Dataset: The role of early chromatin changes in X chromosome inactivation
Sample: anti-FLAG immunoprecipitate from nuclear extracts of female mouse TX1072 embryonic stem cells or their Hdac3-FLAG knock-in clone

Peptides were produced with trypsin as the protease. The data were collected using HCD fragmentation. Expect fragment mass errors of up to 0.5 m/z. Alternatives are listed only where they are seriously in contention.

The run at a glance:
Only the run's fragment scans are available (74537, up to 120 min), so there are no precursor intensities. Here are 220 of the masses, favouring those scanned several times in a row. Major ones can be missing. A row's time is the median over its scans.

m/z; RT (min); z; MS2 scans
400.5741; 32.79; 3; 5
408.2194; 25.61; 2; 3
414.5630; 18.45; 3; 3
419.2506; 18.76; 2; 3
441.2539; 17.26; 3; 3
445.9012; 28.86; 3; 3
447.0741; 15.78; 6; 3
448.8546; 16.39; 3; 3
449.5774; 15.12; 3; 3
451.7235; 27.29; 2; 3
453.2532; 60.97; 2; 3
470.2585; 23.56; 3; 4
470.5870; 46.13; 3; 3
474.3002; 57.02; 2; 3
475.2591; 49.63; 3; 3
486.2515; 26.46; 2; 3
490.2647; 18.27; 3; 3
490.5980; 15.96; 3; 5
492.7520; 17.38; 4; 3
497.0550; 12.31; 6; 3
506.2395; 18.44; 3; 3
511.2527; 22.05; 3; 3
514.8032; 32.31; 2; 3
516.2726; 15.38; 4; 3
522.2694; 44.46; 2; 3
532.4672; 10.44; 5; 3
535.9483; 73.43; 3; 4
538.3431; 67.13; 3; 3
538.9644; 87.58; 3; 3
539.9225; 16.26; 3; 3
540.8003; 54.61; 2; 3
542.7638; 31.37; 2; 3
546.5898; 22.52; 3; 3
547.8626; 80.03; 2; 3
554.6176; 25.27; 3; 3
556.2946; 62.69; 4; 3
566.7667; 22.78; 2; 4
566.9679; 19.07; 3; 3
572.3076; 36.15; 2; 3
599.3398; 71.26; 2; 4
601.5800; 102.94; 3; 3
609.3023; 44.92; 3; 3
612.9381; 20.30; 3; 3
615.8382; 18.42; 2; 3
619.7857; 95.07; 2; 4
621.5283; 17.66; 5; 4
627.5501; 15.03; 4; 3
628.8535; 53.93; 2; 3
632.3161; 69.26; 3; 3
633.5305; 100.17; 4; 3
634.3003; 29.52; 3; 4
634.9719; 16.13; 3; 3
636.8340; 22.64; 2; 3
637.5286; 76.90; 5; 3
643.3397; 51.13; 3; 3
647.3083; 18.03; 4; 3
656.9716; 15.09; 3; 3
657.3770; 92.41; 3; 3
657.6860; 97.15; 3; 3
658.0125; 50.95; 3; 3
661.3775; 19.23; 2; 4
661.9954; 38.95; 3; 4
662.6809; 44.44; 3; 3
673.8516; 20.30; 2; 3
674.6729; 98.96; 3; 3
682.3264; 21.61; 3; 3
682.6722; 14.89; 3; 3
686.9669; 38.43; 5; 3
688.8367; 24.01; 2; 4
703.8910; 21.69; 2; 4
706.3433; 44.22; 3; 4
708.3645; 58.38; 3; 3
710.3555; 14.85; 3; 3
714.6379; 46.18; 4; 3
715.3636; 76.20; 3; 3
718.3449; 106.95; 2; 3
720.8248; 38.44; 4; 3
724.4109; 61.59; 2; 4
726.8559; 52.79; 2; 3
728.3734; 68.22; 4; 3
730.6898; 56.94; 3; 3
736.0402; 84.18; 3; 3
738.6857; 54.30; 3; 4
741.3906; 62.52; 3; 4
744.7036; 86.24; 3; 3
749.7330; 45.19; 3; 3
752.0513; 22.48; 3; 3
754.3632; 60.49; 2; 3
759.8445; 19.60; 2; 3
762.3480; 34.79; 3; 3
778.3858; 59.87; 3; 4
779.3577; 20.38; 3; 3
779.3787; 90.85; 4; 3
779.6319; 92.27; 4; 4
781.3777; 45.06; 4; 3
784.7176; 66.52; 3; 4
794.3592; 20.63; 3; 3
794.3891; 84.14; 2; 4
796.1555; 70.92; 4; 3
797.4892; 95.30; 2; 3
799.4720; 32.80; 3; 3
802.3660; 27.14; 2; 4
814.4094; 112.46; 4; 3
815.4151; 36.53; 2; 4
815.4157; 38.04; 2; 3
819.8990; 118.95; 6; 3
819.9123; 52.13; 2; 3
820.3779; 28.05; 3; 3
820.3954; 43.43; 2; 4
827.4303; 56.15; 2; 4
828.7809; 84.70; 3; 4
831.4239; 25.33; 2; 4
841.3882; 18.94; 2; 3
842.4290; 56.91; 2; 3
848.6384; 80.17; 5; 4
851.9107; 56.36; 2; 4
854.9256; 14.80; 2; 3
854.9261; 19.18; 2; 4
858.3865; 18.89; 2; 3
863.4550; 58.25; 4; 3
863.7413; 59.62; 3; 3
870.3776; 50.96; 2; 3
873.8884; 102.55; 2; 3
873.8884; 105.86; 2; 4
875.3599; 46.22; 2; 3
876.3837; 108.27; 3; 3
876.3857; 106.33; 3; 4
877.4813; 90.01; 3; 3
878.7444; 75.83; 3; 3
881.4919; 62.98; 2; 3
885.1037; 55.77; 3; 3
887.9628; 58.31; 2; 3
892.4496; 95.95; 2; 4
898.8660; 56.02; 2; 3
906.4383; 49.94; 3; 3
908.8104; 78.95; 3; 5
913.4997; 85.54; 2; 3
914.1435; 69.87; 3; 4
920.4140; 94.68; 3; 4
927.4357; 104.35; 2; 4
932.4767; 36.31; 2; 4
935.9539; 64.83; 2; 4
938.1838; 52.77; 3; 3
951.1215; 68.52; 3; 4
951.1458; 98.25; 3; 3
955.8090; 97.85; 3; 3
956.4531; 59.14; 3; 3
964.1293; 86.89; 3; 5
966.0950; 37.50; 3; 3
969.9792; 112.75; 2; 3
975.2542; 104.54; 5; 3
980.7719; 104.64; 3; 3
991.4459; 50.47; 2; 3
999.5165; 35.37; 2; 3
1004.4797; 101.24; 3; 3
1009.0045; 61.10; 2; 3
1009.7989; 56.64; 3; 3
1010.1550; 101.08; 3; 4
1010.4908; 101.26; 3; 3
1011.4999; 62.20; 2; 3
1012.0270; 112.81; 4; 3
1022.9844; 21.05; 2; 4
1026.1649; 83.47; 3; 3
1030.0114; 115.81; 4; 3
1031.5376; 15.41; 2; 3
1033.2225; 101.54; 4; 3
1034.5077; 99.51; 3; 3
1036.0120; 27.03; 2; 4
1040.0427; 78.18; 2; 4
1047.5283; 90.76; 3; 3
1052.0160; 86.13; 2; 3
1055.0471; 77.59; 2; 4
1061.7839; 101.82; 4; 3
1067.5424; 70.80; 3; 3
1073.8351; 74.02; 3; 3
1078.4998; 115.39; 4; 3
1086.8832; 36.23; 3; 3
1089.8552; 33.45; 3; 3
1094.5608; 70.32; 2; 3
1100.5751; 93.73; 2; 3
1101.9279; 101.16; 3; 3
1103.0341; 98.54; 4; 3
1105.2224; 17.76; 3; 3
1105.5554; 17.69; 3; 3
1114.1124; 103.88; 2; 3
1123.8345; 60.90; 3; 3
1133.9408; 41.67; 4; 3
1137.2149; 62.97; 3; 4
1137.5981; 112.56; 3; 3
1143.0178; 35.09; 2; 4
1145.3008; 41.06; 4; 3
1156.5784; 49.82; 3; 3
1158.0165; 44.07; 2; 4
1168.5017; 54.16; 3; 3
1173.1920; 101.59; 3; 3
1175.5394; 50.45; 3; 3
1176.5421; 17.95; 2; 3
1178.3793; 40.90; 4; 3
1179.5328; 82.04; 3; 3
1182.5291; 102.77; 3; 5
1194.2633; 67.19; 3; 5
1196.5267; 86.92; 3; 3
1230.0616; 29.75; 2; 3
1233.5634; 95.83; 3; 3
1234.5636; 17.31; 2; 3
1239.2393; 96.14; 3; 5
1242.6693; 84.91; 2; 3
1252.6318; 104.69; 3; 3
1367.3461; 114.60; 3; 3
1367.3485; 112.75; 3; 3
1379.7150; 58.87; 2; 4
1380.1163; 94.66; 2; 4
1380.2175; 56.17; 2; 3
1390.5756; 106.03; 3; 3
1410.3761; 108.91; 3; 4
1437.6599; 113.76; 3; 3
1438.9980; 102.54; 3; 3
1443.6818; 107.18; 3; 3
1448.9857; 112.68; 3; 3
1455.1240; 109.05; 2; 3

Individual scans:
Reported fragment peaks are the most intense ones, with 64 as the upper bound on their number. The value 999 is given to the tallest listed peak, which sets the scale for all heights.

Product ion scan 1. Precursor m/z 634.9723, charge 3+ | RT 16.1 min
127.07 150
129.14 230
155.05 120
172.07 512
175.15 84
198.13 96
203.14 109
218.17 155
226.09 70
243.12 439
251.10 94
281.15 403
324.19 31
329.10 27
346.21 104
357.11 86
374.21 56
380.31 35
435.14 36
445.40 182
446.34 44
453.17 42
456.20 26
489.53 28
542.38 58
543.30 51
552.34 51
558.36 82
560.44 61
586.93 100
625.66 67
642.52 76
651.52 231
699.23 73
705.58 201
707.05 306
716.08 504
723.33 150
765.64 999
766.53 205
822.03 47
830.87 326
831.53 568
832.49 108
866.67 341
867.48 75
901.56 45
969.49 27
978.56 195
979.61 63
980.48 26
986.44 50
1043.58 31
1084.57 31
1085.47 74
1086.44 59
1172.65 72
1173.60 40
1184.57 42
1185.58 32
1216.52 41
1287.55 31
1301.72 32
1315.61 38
Top hit: GNAMVEEGHFAAEDVKAK
Probability: 0.99
Source protein: Spectrin alpha chain, non-erythrocytic 1 (Sptan1, P16546)
Labelled peaks:
* 218.17 = y(2)
* 445.40 = y(4)
* 560.44 = y(5)
* 281.15 = y(5) 2+
* 831.53 = y(8)
* 978.56 = y(9)
* 558.36 = y(10) 2+
* 1172.65 = y(11)
* 586.93 = y(11) 2+
* 1301.72 = y(12)
* 651.52 = y(12) 2+
* 716.08 = y(13) 2+
* 765.64 = y(14) 2+
* 830.87 = y(15) 2+
* 866.67 = y(16) 2+
* 172.07 = b(2)
* 243.12 = b(3)
* 374.21 = b(4)
* 129.14 = y(1)-H2O
* 542.38 = y(5)-H2O
* 642.52 = y(12)-H2O 2+
* 707.05 = y(13)-H2O 2+
* 822.03 = y(15)-H2O 2+
* 155.05 = b(2)-NH3
* 226.09 = b(3)-NH3
* 357.11 = b(4)-NH3
* 456.20 = b(5)-NH3
* 346.21 = y(3) or a(4)
* 446.34 = y(4) 13C
* 832.49 = y(8) 13C
* 979.61 = y(9) 13C
* 1173.60 = y(11) 13C

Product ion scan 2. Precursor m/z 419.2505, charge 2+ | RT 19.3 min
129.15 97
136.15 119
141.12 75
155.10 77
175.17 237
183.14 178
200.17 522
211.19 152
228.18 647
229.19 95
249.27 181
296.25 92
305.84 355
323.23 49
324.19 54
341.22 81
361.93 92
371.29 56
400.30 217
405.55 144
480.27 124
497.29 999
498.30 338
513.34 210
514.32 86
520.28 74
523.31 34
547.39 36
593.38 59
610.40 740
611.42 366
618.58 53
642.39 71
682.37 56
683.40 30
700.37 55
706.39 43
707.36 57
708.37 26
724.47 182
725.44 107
Top hit: INIPPQR
Probability: 0.99
Source protein: Ras GTPase-activating protein-binding protein 1 (G3bp1, P97855)
Labelled peaks:
* 175.17 = y(1)
* 400.30 = y(3)
* 497.29 = y(4)
* 249.27 = y(4) 2+
* 610.40 = y(5)
* 305.84 = y(5) 2+
* 724.47 = y(6)
* 228.18 = b(2)
* 341.22 = b(3)
* 480.27 = y(4)-NH3
* 593.38 = y(5)-NH3
* 706.39 = y(6)-H2O
* 707.36 = y(6)-NH3
* 211.19 = b(2)-NH3
* 323.23 = b(3)-H2O
* 324.19 = b(3)-NH3
* 200.17 = a(2)
* 498.30 = y(4) 13C
* 611.42 = y(5) 13C
* 708.37 = y(6)-NH3 13C
* 725.44 = y(6) 13C

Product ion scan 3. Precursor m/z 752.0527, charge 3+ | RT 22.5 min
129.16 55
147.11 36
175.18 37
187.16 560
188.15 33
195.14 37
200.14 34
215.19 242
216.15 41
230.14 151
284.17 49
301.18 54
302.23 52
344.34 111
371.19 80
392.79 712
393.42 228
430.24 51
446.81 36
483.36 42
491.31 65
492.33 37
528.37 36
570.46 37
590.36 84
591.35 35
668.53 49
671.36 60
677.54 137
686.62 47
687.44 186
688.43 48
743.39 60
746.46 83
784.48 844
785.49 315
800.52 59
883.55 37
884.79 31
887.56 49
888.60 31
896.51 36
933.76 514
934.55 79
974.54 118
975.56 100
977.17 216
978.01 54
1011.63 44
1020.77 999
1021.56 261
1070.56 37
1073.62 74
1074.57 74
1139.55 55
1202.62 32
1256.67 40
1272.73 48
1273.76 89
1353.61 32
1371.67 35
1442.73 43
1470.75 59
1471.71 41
Top hit: TLSSPSNRPSGEASVPPTSAVGR
Probability: 0.99
Source protein: a variant or close relative of Ataxin-2-like protein (Atxn2l, Q7TQH0)
Labelled peaks:
* 175.18 = y(1)
* 590.36 = y(6)
* 687.44 = y(7)
* 392.79 = y(8) 2+
* 933.76 = y(19) 2+
* 977.17 = y(20) 2+
* 1020.77 = y(21) 2+
* 215.19 = b(2)
* 302.23 = b(3)
* 1371.67 = b(14)
* 686.62 = b(14) 2+
* 1470.75 = b(15)
* 284.17 = b(3)-H2O
* 371.19 = b(4)-H2O
* 677.54 = b(14)-H2O 2+
* 187.16 = a(2)
* 344.34 = y(7) 2+ or b(7) 2+
* 746.46 = parent-H2O 3+
* 591.35 = y(6) 13C
* 688.43 = y(7) 13C
* 1471.71 = b(15) 13C

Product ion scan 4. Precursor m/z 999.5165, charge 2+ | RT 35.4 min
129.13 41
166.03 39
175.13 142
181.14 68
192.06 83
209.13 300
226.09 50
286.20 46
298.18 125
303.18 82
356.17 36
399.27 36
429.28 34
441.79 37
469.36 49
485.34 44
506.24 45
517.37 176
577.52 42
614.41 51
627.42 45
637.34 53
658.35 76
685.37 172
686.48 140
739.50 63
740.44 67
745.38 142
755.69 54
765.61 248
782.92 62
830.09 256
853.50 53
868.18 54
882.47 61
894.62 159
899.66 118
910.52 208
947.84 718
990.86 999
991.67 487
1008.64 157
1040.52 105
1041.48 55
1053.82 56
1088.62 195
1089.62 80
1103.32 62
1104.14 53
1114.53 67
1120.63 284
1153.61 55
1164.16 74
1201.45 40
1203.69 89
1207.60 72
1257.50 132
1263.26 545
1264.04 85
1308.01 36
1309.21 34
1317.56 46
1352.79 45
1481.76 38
Top hit: LPEELGRDQNTVETLQR
Probability: 0.99
Source protein: Spectrin beta chain, non-erythrocytic 1 (Sptbn1, Q62261)
Labelled peaks:
* 175.13 = y(1)
* 303.18 = y(2)
* 517.37 = y(4)
* 745.38 = y(6)
* 1088.62 = y(9)
* 1203.69 = y(10)
* 765.61 = y(13) 2+
* 830.09 = y(14) 2+
* 894.62 = y(15) 2+
* 469.36 = b(4)
* 910.52 = b(8)
* 1352.79 = b(12)
* 1481.76 = b(13)
* 286.20 = y(2)-NH3
* 399.27 = y(3)-NH3
* 882.47 = a(8)
* 990.86 = parent-H2O 2+
* 1089.62 = y(9) 13C

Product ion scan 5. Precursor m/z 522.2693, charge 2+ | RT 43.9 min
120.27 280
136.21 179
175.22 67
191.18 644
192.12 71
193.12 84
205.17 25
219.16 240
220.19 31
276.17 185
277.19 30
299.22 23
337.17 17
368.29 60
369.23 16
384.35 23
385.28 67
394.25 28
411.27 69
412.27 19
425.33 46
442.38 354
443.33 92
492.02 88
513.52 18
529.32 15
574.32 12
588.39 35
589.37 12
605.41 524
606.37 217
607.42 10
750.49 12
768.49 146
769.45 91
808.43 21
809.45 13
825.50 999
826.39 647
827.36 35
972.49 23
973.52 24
Top hit: AFGYYGPLR
Probability: 0.99
Source protein: Serine/arginine-rich splicing factor 3 (Srsf3, P84104)
Labelled peaks:
* 175.22 = y(1)
* 385.28 = y(3)
* 442.38 = y(4)
* 605.41 = y(5)
* 768.49 = y(6)
* 825.50 = y(7)
* 972.49 = y(8)
* 219.16 = b(2)
* 276.17 = b(3)
* 368.29 = y(3)-NH3
* 425.33 = y(4)-NH3
* 588.39 = y(5)-NH3
* 808.43 = y(7)-NH3
* 191.18 = a(2)
* 411.27 = a(4)
* 120.27 = imm(F)
* 136.21 = imm(Y)
* 369.23 = y(3)-NH3 13C
* 443.33 = y(4) 13C
* 589.37 = y(5)-NH3 13C
* 606.37 = y(5) 13C
* 769.45 = y(6) 13C
* 809.45 = y(7)-NH3 13C
* 826.39 = y(7) 13C

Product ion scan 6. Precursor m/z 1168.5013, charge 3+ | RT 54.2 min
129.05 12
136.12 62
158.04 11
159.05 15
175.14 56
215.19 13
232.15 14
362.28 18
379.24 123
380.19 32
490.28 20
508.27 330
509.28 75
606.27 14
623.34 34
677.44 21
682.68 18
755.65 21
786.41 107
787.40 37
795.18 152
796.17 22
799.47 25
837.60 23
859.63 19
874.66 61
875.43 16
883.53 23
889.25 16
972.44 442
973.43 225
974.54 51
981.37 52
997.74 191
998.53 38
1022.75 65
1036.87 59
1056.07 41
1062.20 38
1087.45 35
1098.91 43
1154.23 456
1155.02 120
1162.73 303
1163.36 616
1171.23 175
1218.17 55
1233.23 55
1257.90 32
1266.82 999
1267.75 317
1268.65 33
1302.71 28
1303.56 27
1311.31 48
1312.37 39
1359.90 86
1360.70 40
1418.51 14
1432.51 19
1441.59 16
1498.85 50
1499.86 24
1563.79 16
Top hit: TGYGGGFNERENVEYIEREESDGEYDEFGR
Probability: 0.99
Source protein: Zinc finger Ran-binding domain-containing protein 2 (Zranb2, Q9R020)
Labelled peaks:
* 175.14 = y(1)
* 232.15 = y(2)
* 379.24 = y(3)
* 508.27 = y(4)
* 623.34 = y(5)
* 786.41 = y(6)
* 972.44 = y(8)
* 1087.45 = y(9)
* 795.18 = y(13) 2+
* 997.74 = y(16) 2+
* 1062.20 = y(17) 2+
* 1233.23 = y(20) 2+
* 1311.31 = y(21) 2+
* 883.53 = b(9)
* 837.60 = b(15) 2+
* 1266.82 = b(22) 2+
* 1359.90 = b(24) 2+
* 1498.85 = b(26) 2+
* 490.28 = y(4)-H2O
* 1162.73 = parent-H2O 3+
* 136.12 = imm(Y)
* 380.19 = y(3) 13C
* 509.28 = y(4) 13C
* 787.40 = y(6) 13C
* 973.43 = y(8) 13C

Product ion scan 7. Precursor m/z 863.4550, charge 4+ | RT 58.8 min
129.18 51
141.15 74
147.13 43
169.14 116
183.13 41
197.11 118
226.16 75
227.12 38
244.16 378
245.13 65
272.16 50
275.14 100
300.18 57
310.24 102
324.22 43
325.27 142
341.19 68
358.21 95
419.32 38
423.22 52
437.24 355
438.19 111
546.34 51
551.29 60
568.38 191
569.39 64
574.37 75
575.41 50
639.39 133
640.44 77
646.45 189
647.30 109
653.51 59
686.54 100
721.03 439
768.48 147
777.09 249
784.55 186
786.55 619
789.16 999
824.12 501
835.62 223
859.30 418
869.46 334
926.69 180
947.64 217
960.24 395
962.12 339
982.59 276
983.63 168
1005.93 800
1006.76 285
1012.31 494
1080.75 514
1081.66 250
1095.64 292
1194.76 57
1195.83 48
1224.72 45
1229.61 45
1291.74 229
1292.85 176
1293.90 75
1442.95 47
Top hit: IWHHTFYNELRVAPEEHPVLLTEAPLNPK
Probability: 0.99
Source protein: Actin, cytoplasmic 1 (Actb, P60710) (or a close relative)
Labelled peaks:
* 147.13 = y(1)
* 244.16 = y(2)
* 358.21 = y(3)
* 568.38 = y(5)
* 639.39 = y(6)
* 768.48 = y(7)
* 869.46 = y(8)
* 982.59 = y(9)
* 1095.64 = y(10)
* 1194.76 = y(11)
* 1291.74 = y(12)
* 960.24 = y(25) 3+
* 1005.93 = y(26) 3+
* 300.18 = b(2)
* 437.24 = b(3)
* 574.37 = b(4)
* 947.64 = b(15) 2+
* 1012.31 = b(16) 2+
* 1080.75 = b(17) 2+
* 721.03 = b(17) 3+
* 824.12 = b(20) 3+
* 962.12 = b(24) 3+
* 129.18 = y(1)-H2O
* 226.16 = y(2)-H2O
* 341.19 = y(3)-NH3
* 551.29 = y(5)-NH3
* 1224.72 = y(22)-H2O 2+
* 419.32 = b(3)-H2O
* 272.16 = a(2)
* 546.34 = a(4)
* 859.30 = parent-H2O 4+
* 438.19 = b(3) 13C
* 569.39 = y(5) 13C
* 983.63 = y(9) 13C
* 1195.83 = y(11) 13C
* 1292.85 = y(12) 13C

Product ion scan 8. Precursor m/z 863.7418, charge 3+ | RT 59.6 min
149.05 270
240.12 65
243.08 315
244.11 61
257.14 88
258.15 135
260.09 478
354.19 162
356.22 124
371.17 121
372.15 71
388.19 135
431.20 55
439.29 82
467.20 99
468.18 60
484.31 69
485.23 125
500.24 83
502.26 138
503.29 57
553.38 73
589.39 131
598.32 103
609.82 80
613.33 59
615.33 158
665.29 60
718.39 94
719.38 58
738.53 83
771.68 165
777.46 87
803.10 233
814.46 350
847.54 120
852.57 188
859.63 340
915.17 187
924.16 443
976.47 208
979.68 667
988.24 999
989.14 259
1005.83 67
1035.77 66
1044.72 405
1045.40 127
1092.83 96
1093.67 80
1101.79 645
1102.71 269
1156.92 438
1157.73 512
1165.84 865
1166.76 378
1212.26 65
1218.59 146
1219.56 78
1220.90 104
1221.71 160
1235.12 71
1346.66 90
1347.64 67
Top hit: MQQNIQELEEQLEEEESARQK
Probability: 0.99
Source protein: Myosin-9 (Myh9, Q8VDD5)
Labelled peaks:
* 431.20 = y(3)
* 589.39 = y(5)
* 718.39 = y(6)
* 847.54 = y(7)
* 976.47 = y(8)
* 553.38 = y(9) 2+
* 1218.59 = y(10)
* 609.82 = y(10) 2+
* 1346.66 = y(11)
* 738.53 = y(12) 2+
* 803.10 = y(13) 2+
* 859.63 = y(14) 2+
* 924.16 = y(15) 2+
* 988.24 = y(16) 2+
* 1101.79 = y(18) 2+
* 1165.84 = y(19) 2+
* 777.46 = y(19) 3+
* 260.09 = b(2)
* 388.19 = b(3)
* 615.33 = b(5)
* 1157.73 = b(19) 2+
* 257.14 = y(2)-H2O
* 258.15 = y(2)-NH3
* 915.17 = y(15)-H2O 2+
* 243.08 = b(2)-NH3
* 371.17 = b(3)-NH3
* 598.32 = b(5)-NH3
* 613.33 = b(10)-H2O 2+
* 485.23 = b(4)-NH3 or y(4)-NH3
* 502.26 = y(4) or b(4)
* 1044.72 = y(17) 2+ or b(17) 2+
* 1219.56 = y(10) 13C
* 1347.64 = y(11) 13C

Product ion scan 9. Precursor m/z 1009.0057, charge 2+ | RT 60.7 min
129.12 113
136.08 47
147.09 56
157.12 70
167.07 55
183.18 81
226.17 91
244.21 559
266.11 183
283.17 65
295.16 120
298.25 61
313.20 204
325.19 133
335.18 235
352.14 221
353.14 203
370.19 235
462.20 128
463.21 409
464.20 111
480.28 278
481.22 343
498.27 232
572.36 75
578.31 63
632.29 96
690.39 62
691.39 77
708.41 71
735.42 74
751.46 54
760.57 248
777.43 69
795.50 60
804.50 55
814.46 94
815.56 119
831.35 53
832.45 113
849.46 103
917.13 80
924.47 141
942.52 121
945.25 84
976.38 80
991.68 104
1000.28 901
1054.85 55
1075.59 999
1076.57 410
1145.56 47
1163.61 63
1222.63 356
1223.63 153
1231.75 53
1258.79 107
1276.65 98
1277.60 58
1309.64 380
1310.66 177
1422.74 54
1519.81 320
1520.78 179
Top hit: QGPSQPLSFPENYQSLPK
Probability: 0.99
Source protein: Pleckstrin homology domain-containing family A member 7 (Plekha7, Q3UIL6)
Labelled peaks:
* 147.09 = y(1)
* 244.21 = y(2)
* 572.36 = y(5)
* 735.42 = y(6)
* 849.46 = y(7)
* 1075.59 = y(9)
* 1222.63 = y(10)
* 1309.64 = y(11)
* 1422.74 = y(12)
* 1519.81 = y(13)
* 760.57 = y(13) 2+
* 945.25 = y(17) 2+
* 283.17 = b(3)
* 370.19 = b(4)
* 498.27 = b(5)
* 708.41 = b(7)
* 795.50 = b(8)
* 942.52 = b(9)
* 129.12 = y(1)-H2O
* 226.17 = y(2)-H2O
* 832.45 = y(7)-NH3
* 751.46 = y(13)-H2O 2+
* 815.56 = y(14)-H2O 2+
* 266.11 = b(3)-NH3
* 352.14 = b(4)-H2O
* 480.28 = b(5)-H2O
* 481.22 = b(5)-NH3
* 578.31 = b(6)-NH3
* 690.39 = b(7)-H2O
* 691.39 = b(7)-NH3
* 777.43 = b(8)-H2O
* 924.47 = b(9)-H2O
* 1000.28 = parent-H2O 2+
* 136.08 = imm(Y)
* 1076.57 = y(9) 13C
* 1223.63 = y(10) 13C
* 1310.66 = y(11) 13C
* 1520.78 = y(13) 13C

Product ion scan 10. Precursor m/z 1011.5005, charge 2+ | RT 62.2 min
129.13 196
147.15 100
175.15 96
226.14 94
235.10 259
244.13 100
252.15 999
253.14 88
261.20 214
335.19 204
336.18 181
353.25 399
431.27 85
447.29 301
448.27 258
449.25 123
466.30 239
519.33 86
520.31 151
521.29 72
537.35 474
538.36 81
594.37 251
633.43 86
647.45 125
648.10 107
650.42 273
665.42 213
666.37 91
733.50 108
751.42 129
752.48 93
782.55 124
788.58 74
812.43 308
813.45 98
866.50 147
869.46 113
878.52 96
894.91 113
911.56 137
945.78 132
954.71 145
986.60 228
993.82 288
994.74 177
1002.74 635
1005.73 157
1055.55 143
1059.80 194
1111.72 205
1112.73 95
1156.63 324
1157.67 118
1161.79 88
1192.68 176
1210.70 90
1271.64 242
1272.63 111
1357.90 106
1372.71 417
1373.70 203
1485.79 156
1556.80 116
Top hit: NHTLALTDTGSVFAFGENK
Probability: 0.99
Source protein: Protein RCC2 (Rcc2, Q8BK67)
Labelled peaks:
* 147.15 = y(1)
* 261.20 = y(2)
* 447.29 = y(4)
* 594.37 = y(5)
* 665.42 = y(6)
* 812.43 = y(7)
* 911.56 = y(8)
* 1055.55 = y(10)
* 1156.63 = y(11)
* 1271.64 = y(12)
* 1372.71 = y(13)
* 1485.79 = y(14)
* 1556.80 = y(15)
* 954.71 = y(18) 2+
* 252.15 = b(2)
* 353.25 = b(3)
* 466.30 = b(4)
* 537.35 = b(5)
* 650.42 = b(6)
* 751.42 = b(7)
* 866.50 = b(8)
* 1111.72 = b(11)
* 1210.70 = b(12)
* 788.58 = b(15) 2+
* 129.13 = y(1)-H2O
* 244.13 = y(2)-NH3
* 647.45 = y(6)-H2O
* 235.10 = b(2)-NH3
* 335.19 = b(3)-H2O
* 519.33 = b(5)-H2O
* 520.31 = b(5)-NH3
* 633.43 = b(6)-NH3
* 733.50 = b(7)-H2O
* 1192.68 = b(12)-H2O
* 1002.74 = parent-H2O 2+
* 538.36 = b(5) 13C
* 666.37 = y(6) 13C
* 813.45 = y(7) 13C
* 1112.73 = b(11) 13C
* 1157.67 = y(11) 13C
* 1272.63 = y(12) 13C
* 1373.70 = y(13) 13C

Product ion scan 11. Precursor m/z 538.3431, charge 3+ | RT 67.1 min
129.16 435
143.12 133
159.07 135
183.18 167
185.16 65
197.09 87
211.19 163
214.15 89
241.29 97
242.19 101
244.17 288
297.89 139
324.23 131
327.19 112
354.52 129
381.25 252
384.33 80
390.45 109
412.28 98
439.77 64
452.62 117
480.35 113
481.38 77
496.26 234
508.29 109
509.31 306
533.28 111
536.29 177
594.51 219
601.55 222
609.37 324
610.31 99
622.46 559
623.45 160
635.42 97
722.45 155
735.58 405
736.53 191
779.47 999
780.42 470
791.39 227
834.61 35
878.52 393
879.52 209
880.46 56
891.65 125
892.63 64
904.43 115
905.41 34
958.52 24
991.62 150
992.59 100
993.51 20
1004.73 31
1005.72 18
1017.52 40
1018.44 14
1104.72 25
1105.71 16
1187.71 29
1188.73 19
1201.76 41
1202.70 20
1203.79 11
Top hit: LKGIPILVGLLDHPK
Probability: 0.99
Source protein: Catenin delta-1 (Ctnnd1, P30999)
Labelled peaks:
* 244.17 = y(2)
* 381.25 = y(3)
* 496.26 = y(4)
* 609.37 = y(5)
* 722.45 = y(6)
* 779.47 = y(7)
* 390.45 = y(7) 2+
* 878.52 = y(8)
* 439.77 = y(8) 2+
* 991.62 = y(9)
* 1104.72 = y(10)
* 1201.76 = y(11)
* 601.55 = y(11) 2+
* 242.19 = b(2)
* 412.28 = b(4)
* 509.31 = b(5)
* 622.46 = b(6)
* 735.58 = b(7)
* 834.61 = b(8)
* 891.65 = b(9)
* 1004.73 = b(10)
* 129.16 = y(1)-H2O
* 214.15 = a(2)
* 384.33 = a(4)
* 594.51 = a(6)
* 610.31 = y(5) 13C
* 623.45 = b(6) 13C
* 736.53 = b(7) 13C
* 780.42 = y(7) 13C
* 879.52 = y(8) 13C
* 892.63 = b(9) 13C
* 992.59 = y(9) 13C
* 1005.72 = b(10) 13C
* 1105.71 = y(10) 13C
* 1202.70 = y(11) 13C

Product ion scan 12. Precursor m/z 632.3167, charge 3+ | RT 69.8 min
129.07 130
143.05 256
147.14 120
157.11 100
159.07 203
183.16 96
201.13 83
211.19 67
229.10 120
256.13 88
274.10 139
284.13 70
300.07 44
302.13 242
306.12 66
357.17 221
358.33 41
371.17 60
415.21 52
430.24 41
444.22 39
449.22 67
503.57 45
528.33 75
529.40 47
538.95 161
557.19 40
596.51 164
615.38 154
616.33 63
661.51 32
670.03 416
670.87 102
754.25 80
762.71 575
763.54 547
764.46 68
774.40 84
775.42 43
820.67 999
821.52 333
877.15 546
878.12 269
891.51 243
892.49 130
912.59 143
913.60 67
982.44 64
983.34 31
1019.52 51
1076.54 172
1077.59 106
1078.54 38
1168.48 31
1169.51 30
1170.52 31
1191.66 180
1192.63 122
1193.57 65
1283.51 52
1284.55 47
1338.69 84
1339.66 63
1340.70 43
Top hit: AAIDWFDGKEFSGNPIK
Probability: 0.99
Source protein: RNA-binding protein FUS (Fus, P56959)
Labelled peaks:
* 147.14 = y(1)
* 357.17 = y(3)
* 528.33 = y(5)
* 615.38 = y(6)
* 891.51 = y(8)
* 1019.52 = y(9)
* 1076.54 = y(10)
* 538.95 = y(10) 2+
* 1191.66 = y(11)
* 596.51 = y(11) 2+
* 1338.69 = y(12)
* 670.03 = y(12) 2+
* 762.71 = y(13) 2+
* 820.67 = y(14) 2+
* 877.15 = y(15) 2+
* 912.59 = y(16) 2+
* 143.05 = b(2)
* 256.13 = b(3)
* 371.17 = b(4)
* 557.19 = b(5)
* 129.07 = y(1)-H2O or b(3) 2+
* 159.07 = imm(W)
* 358.33 = y(3) 13C
* 616.33 = y(6) 13C
* 892.49 = y(8) 13C
* 1077.59 = y(10) 13C
* 1192.63 = y(11) 13C
* 1339.66 = y(12) 13C

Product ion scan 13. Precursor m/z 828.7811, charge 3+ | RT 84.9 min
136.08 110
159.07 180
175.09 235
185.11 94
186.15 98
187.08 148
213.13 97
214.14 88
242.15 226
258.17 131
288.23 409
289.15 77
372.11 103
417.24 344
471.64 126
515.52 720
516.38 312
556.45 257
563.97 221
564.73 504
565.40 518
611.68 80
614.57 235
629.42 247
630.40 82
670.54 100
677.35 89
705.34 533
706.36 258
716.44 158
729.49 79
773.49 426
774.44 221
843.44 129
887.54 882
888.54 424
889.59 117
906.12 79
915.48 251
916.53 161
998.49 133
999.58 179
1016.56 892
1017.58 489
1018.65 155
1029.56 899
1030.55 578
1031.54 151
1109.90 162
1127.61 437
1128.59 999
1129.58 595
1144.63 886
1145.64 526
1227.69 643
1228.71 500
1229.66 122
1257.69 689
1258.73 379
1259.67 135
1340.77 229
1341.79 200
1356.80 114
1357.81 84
Top hit: SVYAHFPINVVIQENGSLVEIR
Probability: 0.99
Source protein: Large ribosomal subunit protein uL6 (Rpl9, P51410)
Labelled peaks:
* 175.09 = y(1)
* 288.23 = y(2)
* 417.24 = y(3)
* 516.38 = y(4)
* 629.42 = y(5)
* 716.44 = y(6)
* 773.49 = y(7)
* 887.54 = y(8)
* 1016.56 = y(9)
* 1144.63 = y(10)
* 1257.69 = y(11)
* 1356.80 = y(12)
* 187.08 = b(2)
* 705.34 = b(6)
* 915.48 = b(8)
* 1029.56 = b(9)
* 515.52 = b(9) 2+
* 1128.59 = b(10)
* 564.73 = b(10) 2+
* 1227.69 = b(11)
* 614.57 = b(11) 2+
* 1340.77 = b(12)
* 998.49 = y(9)-H2O
* 999.58 = y(9)-NH3
* 1127.61 = y(10)-NH3
* 159.07 = a(2)
* 677.35 = a(6)
* 136.08 = imm(Y)
* 630.40 = y(5) 13C
* 706.36 = b(6) 13C
* 888.54 = y(8) 13C
* 916.53 = b(8) 13C
* 1017.58 = y(9) 13C
* 1030.55 = b(9) 13C
* 1129.58 = b(10) 13C
* 1145.64 = y(10) 13C
* 1228.71 = b(11) 13C
* 1258.73 = y(11) 13C
* 1341.79 = b(12) 13C
* 1357.81 = y(12) 13C

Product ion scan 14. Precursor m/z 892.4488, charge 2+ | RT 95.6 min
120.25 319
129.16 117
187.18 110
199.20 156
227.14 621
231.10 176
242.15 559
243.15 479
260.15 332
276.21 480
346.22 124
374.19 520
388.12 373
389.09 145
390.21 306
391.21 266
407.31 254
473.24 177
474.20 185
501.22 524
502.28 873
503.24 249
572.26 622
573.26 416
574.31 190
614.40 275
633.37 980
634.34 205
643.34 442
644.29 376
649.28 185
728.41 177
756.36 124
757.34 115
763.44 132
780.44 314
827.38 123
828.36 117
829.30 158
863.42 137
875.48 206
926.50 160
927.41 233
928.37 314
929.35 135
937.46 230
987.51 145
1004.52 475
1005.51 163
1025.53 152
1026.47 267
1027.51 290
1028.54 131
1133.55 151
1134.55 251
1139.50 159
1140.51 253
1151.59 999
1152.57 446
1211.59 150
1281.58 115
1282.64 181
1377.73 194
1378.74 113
Top hit: LTGKDVNFEFPEFQL
Probability: 0.99
Source protein: Small ribosomal subunit protein eS7 (Rps7, P62082)
Labelled peaks:
* 260.15 = y(2)
* 407.31 = y(3)
* 633.37 = y(5)
* 780.44 = y(6)
* 614.40 = b(6)
* 728.41 = b(7)
* 875.48 = b(8)
* 1004.52 = b(9)
* 1151.59 = b(10)
* 1377.73 = b(12)
* 242.15 = y(2)-H2O
* 390.21 = y(3)-NH3
* 763.44 = y(6)-NH3
* 987.51 = b(9)-NH3
* 1133.55 = b(10)-H2O
* 1134.55 = b(10)-NH3
* 187.18 = a(2)
* 120.25 = imm(F)
* 634.34 = y(5) 13C
* 1005.51 = b(9) 13C
* 1152.57 = b(10) 13C
* 1378.74 = b(12) 13C

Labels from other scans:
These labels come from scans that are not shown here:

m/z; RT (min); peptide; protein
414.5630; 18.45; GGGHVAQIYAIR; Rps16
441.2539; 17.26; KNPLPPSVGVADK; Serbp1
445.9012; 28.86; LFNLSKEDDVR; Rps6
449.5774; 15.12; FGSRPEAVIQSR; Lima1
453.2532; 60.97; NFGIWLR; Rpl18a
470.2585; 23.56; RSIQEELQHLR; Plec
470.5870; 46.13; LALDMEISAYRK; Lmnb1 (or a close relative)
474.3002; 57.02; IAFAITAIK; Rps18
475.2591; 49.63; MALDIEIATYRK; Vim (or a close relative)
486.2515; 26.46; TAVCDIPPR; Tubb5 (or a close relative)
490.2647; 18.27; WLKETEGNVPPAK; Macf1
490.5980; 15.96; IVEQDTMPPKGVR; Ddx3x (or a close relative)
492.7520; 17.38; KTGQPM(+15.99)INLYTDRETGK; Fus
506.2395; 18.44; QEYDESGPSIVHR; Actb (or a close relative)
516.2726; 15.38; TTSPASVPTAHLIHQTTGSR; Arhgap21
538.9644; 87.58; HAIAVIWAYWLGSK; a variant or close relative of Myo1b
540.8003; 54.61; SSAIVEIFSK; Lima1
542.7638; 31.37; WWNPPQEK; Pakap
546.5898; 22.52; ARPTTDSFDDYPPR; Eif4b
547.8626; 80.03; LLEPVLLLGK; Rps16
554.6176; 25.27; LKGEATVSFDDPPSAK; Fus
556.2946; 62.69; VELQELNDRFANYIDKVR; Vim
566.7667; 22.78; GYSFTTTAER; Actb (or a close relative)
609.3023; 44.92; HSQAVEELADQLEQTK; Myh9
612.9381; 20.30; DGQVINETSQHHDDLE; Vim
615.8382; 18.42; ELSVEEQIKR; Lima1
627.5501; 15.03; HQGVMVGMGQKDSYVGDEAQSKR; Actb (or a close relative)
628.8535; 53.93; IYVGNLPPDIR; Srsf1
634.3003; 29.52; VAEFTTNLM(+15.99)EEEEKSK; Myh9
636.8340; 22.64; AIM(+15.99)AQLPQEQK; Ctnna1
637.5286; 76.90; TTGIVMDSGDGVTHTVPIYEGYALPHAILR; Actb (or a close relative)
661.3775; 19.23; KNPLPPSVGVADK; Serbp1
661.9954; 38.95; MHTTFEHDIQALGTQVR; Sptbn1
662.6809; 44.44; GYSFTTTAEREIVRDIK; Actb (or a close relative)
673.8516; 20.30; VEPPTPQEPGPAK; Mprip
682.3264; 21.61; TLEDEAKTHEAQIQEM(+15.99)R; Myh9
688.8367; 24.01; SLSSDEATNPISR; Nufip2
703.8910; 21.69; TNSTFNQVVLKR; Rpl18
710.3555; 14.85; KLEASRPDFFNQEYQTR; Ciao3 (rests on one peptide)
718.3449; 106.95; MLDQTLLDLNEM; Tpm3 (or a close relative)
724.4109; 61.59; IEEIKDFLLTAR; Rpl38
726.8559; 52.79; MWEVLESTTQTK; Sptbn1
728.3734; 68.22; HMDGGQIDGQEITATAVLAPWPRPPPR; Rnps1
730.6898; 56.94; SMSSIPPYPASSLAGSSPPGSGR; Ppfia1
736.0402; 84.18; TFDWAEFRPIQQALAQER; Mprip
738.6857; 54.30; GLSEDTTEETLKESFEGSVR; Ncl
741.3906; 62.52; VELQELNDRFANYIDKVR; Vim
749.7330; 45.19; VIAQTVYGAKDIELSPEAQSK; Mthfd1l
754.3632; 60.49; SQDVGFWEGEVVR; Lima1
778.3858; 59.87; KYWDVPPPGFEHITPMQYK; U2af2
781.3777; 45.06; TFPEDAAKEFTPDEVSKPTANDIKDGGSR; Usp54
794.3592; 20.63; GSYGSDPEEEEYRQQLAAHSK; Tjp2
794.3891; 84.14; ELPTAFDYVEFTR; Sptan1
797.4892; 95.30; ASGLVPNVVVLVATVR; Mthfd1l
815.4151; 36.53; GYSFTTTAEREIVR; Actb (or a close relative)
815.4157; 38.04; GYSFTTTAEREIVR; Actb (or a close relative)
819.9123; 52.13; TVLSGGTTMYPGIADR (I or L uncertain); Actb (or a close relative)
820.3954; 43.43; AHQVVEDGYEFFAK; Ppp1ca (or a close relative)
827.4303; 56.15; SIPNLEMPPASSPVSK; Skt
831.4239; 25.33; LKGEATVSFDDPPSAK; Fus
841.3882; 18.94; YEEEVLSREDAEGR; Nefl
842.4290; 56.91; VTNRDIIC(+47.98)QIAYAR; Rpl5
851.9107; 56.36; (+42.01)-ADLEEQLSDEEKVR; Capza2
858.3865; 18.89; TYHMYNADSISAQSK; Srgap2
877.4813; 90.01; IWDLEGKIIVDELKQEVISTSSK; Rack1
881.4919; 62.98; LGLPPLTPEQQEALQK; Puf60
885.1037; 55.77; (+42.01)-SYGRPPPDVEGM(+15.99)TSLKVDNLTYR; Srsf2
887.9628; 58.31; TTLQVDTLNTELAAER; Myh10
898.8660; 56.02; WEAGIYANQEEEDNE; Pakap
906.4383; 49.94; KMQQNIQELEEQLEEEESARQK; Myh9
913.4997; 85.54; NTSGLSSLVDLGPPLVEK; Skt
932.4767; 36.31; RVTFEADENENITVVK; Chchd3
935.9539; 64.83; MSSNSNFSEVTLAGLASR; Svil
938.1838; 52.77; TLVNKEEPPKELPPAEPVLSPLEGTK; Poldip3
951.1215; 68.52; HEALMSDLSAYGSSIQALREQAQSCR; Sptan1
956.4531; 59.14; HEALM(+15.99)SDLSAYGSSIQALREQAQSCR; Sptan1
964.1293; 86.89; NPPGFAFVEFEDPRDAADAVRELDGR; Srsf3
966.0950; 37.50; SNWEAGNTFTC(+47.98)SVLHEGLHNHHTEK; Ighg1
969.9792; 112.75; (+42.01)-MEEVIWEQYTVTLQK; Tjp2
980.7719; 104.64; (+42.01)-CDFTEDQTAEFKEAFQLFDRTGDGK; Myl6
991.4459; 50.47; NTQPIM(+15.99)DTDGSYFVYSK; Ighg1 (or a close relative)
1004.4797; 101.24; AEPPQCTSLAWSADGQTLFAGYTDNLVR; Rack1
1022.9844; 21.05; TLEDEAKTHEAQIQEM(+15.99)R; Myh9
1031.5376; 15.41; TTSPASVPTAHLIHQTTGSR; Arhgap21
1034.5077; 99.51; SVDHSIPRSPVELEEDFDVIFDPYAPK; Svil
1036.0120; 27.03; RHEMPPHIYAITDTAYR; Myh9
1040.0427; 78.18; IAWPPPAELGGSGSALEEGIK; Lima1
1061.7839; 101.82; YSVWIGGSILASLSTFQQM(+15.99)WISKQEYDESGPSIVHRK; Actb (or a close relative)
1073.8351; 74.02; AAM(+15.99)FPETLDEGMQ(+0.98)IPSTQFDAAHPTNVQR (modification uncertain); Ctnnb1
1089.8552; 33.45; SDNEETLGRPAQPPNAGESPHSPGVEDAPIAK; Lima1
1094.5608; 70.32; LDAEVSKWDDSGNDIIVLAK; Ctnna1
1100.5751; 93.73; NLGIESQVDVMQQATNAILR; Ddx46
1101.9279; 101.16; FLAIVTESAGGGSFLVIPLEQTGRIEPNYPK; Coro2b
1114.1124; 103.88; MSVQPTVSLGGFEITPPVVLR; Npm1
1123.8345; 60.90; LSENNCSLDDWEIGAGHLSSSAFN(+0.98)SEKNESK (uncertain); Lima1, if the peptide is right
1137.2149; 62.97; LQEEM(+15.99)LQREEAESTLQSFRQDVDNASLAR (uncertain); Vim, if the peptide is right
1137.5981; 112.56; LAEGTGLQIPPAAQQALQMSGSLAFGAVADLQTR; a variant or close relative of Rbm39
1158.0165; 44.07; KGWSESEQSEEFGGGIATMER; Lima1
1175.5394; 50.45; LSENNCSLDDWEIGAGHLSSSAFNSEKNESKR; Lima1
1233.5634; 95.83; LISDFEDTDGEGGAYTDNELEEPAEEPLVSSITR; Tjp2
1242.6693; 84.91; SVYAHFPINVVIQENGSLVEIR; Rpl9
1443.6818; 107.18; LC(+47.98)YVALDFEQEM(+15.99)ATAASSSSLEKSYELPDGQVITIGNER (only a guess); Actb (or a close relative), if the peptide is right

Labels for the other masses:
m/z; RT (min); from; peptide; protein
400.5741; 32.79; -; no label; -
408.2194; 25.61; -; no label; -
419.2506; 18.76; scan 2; INIPPQR; G3bp1
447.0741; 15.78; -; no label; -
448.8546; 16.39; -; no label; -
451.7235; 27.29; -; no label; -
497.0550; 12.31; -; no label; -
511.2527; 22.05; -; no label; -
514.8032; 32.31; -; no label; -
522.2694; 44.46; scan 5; AFGYYGPLR; Srsf3
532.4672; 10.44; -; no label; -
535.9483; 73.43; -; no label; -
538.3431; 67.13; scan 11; LKGIPILVGLLDHPK; Ctnnd1
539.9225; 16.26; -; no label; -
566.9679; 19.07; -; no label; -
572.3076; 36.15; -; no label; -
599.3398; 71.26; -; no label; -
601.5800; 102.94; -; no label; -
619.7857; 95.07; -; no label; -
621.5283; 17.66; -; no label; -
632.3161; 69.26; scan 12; AAIDWFDGKEFSGNPIK; Fus
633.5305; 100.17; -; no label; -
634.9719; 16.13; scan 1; GNAMVEEGHFAAEDVKAK; Sptan1
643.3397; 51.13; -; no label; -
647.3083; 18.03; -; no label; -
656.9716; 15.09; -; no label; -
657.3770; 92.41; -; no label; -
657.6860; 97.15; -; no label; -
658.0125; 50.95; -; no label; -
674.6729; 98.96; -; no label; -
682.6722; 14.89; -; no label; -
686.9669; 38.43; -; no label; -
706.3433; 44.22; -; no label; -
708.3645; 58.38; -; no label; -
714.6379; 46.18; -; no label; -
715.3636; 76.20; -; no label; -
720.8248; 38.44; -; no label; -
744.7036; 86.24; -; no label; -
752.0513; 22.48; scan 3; TLSSPSNRPSGEASVPPTSAVGR; a variant or close relative of Atxn2l
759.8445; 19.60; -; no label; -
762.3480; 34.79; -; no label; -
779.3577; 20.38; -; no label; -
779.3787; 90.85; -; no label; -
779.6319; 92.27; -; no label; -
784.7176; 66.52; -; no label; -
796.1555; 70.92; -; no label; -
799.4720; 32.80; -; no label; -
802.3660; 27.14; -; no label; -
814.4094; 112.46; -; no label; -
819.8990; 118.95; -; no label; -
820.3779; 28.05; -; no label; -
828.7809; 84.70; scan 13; SVYAHFPINVVIQENGSLVEIR; Rpl9
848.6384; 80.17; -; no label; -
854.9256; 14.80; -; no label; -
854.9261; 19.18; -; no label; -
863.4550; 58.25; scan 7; IWHHTFYNELRVAPEEHPVLLTEAPLNPK; Actb (or a close relative)
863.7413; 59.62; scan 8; MQQNIQELEEQLEEEESARQK; Myh9
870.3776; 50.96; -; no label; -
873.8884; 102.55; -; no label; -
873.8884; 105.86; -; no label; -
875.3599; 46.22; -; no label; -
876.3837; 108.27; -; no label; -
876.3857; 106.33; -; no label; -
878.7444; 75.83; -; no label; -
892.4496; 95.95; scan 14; LTGKDVNFEFPEFQL; Rps7
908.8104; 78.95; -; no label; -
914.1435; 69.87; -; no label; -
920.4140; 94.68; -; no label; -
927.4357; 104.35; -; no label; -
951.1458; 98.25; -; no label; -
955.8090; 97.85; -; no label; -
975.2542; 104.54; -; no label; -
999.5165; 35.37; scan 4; LPEELGRDQNTVETLQR; Sptbn1
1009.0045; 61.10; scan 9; QGPSQPLSFPENYQSLPK; Plekha7
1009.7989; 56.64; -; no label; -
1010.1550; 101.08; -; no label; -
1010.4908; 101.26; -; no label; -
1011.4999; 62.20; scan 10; NHTLALTDTGSVFAFGENK; Rcc2
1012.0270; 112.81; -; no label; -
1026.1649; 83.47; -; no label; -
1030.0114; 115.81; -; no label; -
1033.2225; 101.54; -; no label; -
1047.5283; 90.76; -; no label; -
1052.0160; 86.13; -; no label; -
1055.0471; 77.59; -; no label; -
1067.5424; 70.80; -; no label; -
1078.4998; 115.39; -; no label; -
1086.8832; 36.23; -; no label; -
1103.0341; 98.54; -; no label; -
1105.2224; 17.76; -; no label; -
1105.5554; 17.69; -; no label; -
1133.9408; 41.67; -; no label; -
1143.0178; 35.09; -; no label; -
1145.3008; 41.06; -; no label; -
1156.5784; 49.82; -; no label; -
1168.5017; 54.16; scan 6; TGYGGGFNERENVEYIEREESDGEYDEFGR; Zranb2
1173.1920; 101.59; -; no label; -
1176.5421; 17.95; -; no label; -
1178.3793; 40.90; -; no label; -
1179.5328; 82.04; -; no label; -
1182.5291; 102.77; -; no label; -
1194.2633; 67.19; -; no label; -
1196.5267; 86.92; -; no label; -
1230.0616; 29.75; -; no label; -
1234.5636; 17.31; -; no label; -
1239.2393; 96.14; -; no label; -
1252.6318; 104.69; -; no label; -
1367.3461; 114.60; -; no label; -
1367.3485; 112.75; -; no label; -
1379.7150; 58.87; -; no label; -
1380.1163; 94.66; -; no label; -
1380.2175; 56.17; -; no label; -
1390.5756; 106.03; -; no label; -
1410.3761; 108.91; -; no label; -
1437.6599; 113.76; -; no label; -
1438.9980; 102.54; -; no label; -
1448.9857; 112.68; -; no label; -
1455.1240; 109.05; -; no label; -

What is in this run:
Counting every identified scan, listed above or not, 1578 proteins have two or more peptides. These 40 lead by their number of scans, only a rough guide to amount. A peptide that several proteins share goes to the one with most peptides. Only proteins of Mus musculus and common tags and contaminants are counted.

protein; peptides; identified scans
Actin, cytoplasmic 1 (Actb, P60710); 104; 1533
Myosin-9 (Myh9, Q8VDD5); 190; 718
Spectrin beta chain, non-erythrocytic 1 (Sptbn1, Q62261); 194; 525
Spectrin alpha chain, non-erythrocytic 1 (Sptan1, P16546); 153; 347
LIM domain and actin-binding protein 1 (Lima1, Q9ERG0); 69; 346
Myosin-10 (Myh10, Q61879); 140; 329
Tight junction protein 1 (Tjp1, P39447); 97; 260
Vimentin (Vim, P20152); 62; 260
Microtubule-actin cross-linking factor 1, isoforms 1/2/3/4 (Macf1, Q9QXZ0); 176; 257
Tight junction protein 2 (Tjp2, Q9Z0U1); 81; 241
Protein Shroom2 (Shroom2, A2ALU4); 98; 220
Plectin (Plec, Q9QXS1); 145; 207
Supervillin (Svil, Q8K4L3); 101; 199
Sickle tail protein (Skt, A2AQ25); 87; 191
Unconventional myosin-XVIIIa (Myo18a, Q9JMH9); 101; 167
Catenin alpha-1 (Ctnna1, P26231); 65; 159
Unconventional myosin-Va (Myo5a, Q99104); 85; 154
Signal-induced proliferation-associated 1-like protein 1 (Sipa1l1, Q8C0T5); 81; 145
THO complex subunit 4 (Alyref, O08583); 15; 134
Catenin delta-1 (Ctnnd1, P30999); 61; 128
Afadin (Afdn, Q9QZQ1); 68; 117
ADP/ATP translocase 2 (Slc25a5, P51881); 37; 116
Ig gamma-1 chain C region, membrane-bound form (Ighg1, P01869); 25; 111
MICOS complex subunit Mic60 (Immt, Q8CAQ8); 49; 107
Myb-binding protein 1A (Mybbp1a, Q7TPV4); 54; 105
Probable ATP-dependent RNA helicase DDX46 (Ddx46, Q569Z5); 53; 104
Rho GTPase-activating protein 21 (Arhgap21, Q6DFV3); 60; 101
Protein flightless-1 homolog (Flii, Q9JJ28); 52; 101
Protein phosphatase 1 regulatory subunit 12A (Ppp1r12a, Q9DBR7); 47; 100
Leucine zipper protein 1 (Luzp1, Q8R4U7); 59; 97
General transcription factor II-I (Gtf2i, Q9ESZ8); 62; 96
Pleckstrin homology domain-containing family A member 7 (Plekha7, Q3UIL6); 49; 96
Spectrin beta chain (Sptbn2, Q68FG2); 67; 93
Monofunctional C1-tetrahydrofolate synthase, mitochondrial (Mthfd1l, Q3V3R1); 53; 93
Protein Shroom3 (Shroom3, Q9QXN0); 53; 92
Liprin-beta-1 (Ppfibp1, Q8C8U0); 52; 92
Unconventional myosin-Ib (Myo1b, P46735); 56; 91
LIM domain only 7 (Lmo7, E9PYF4); 53; 90
Signal-induced proliferation-associated 1-like protein 3 (Sipa1l3, G3X9J0); 58; 89
Plakophilin-4 (Pkp4, Q68FH0); 53; 88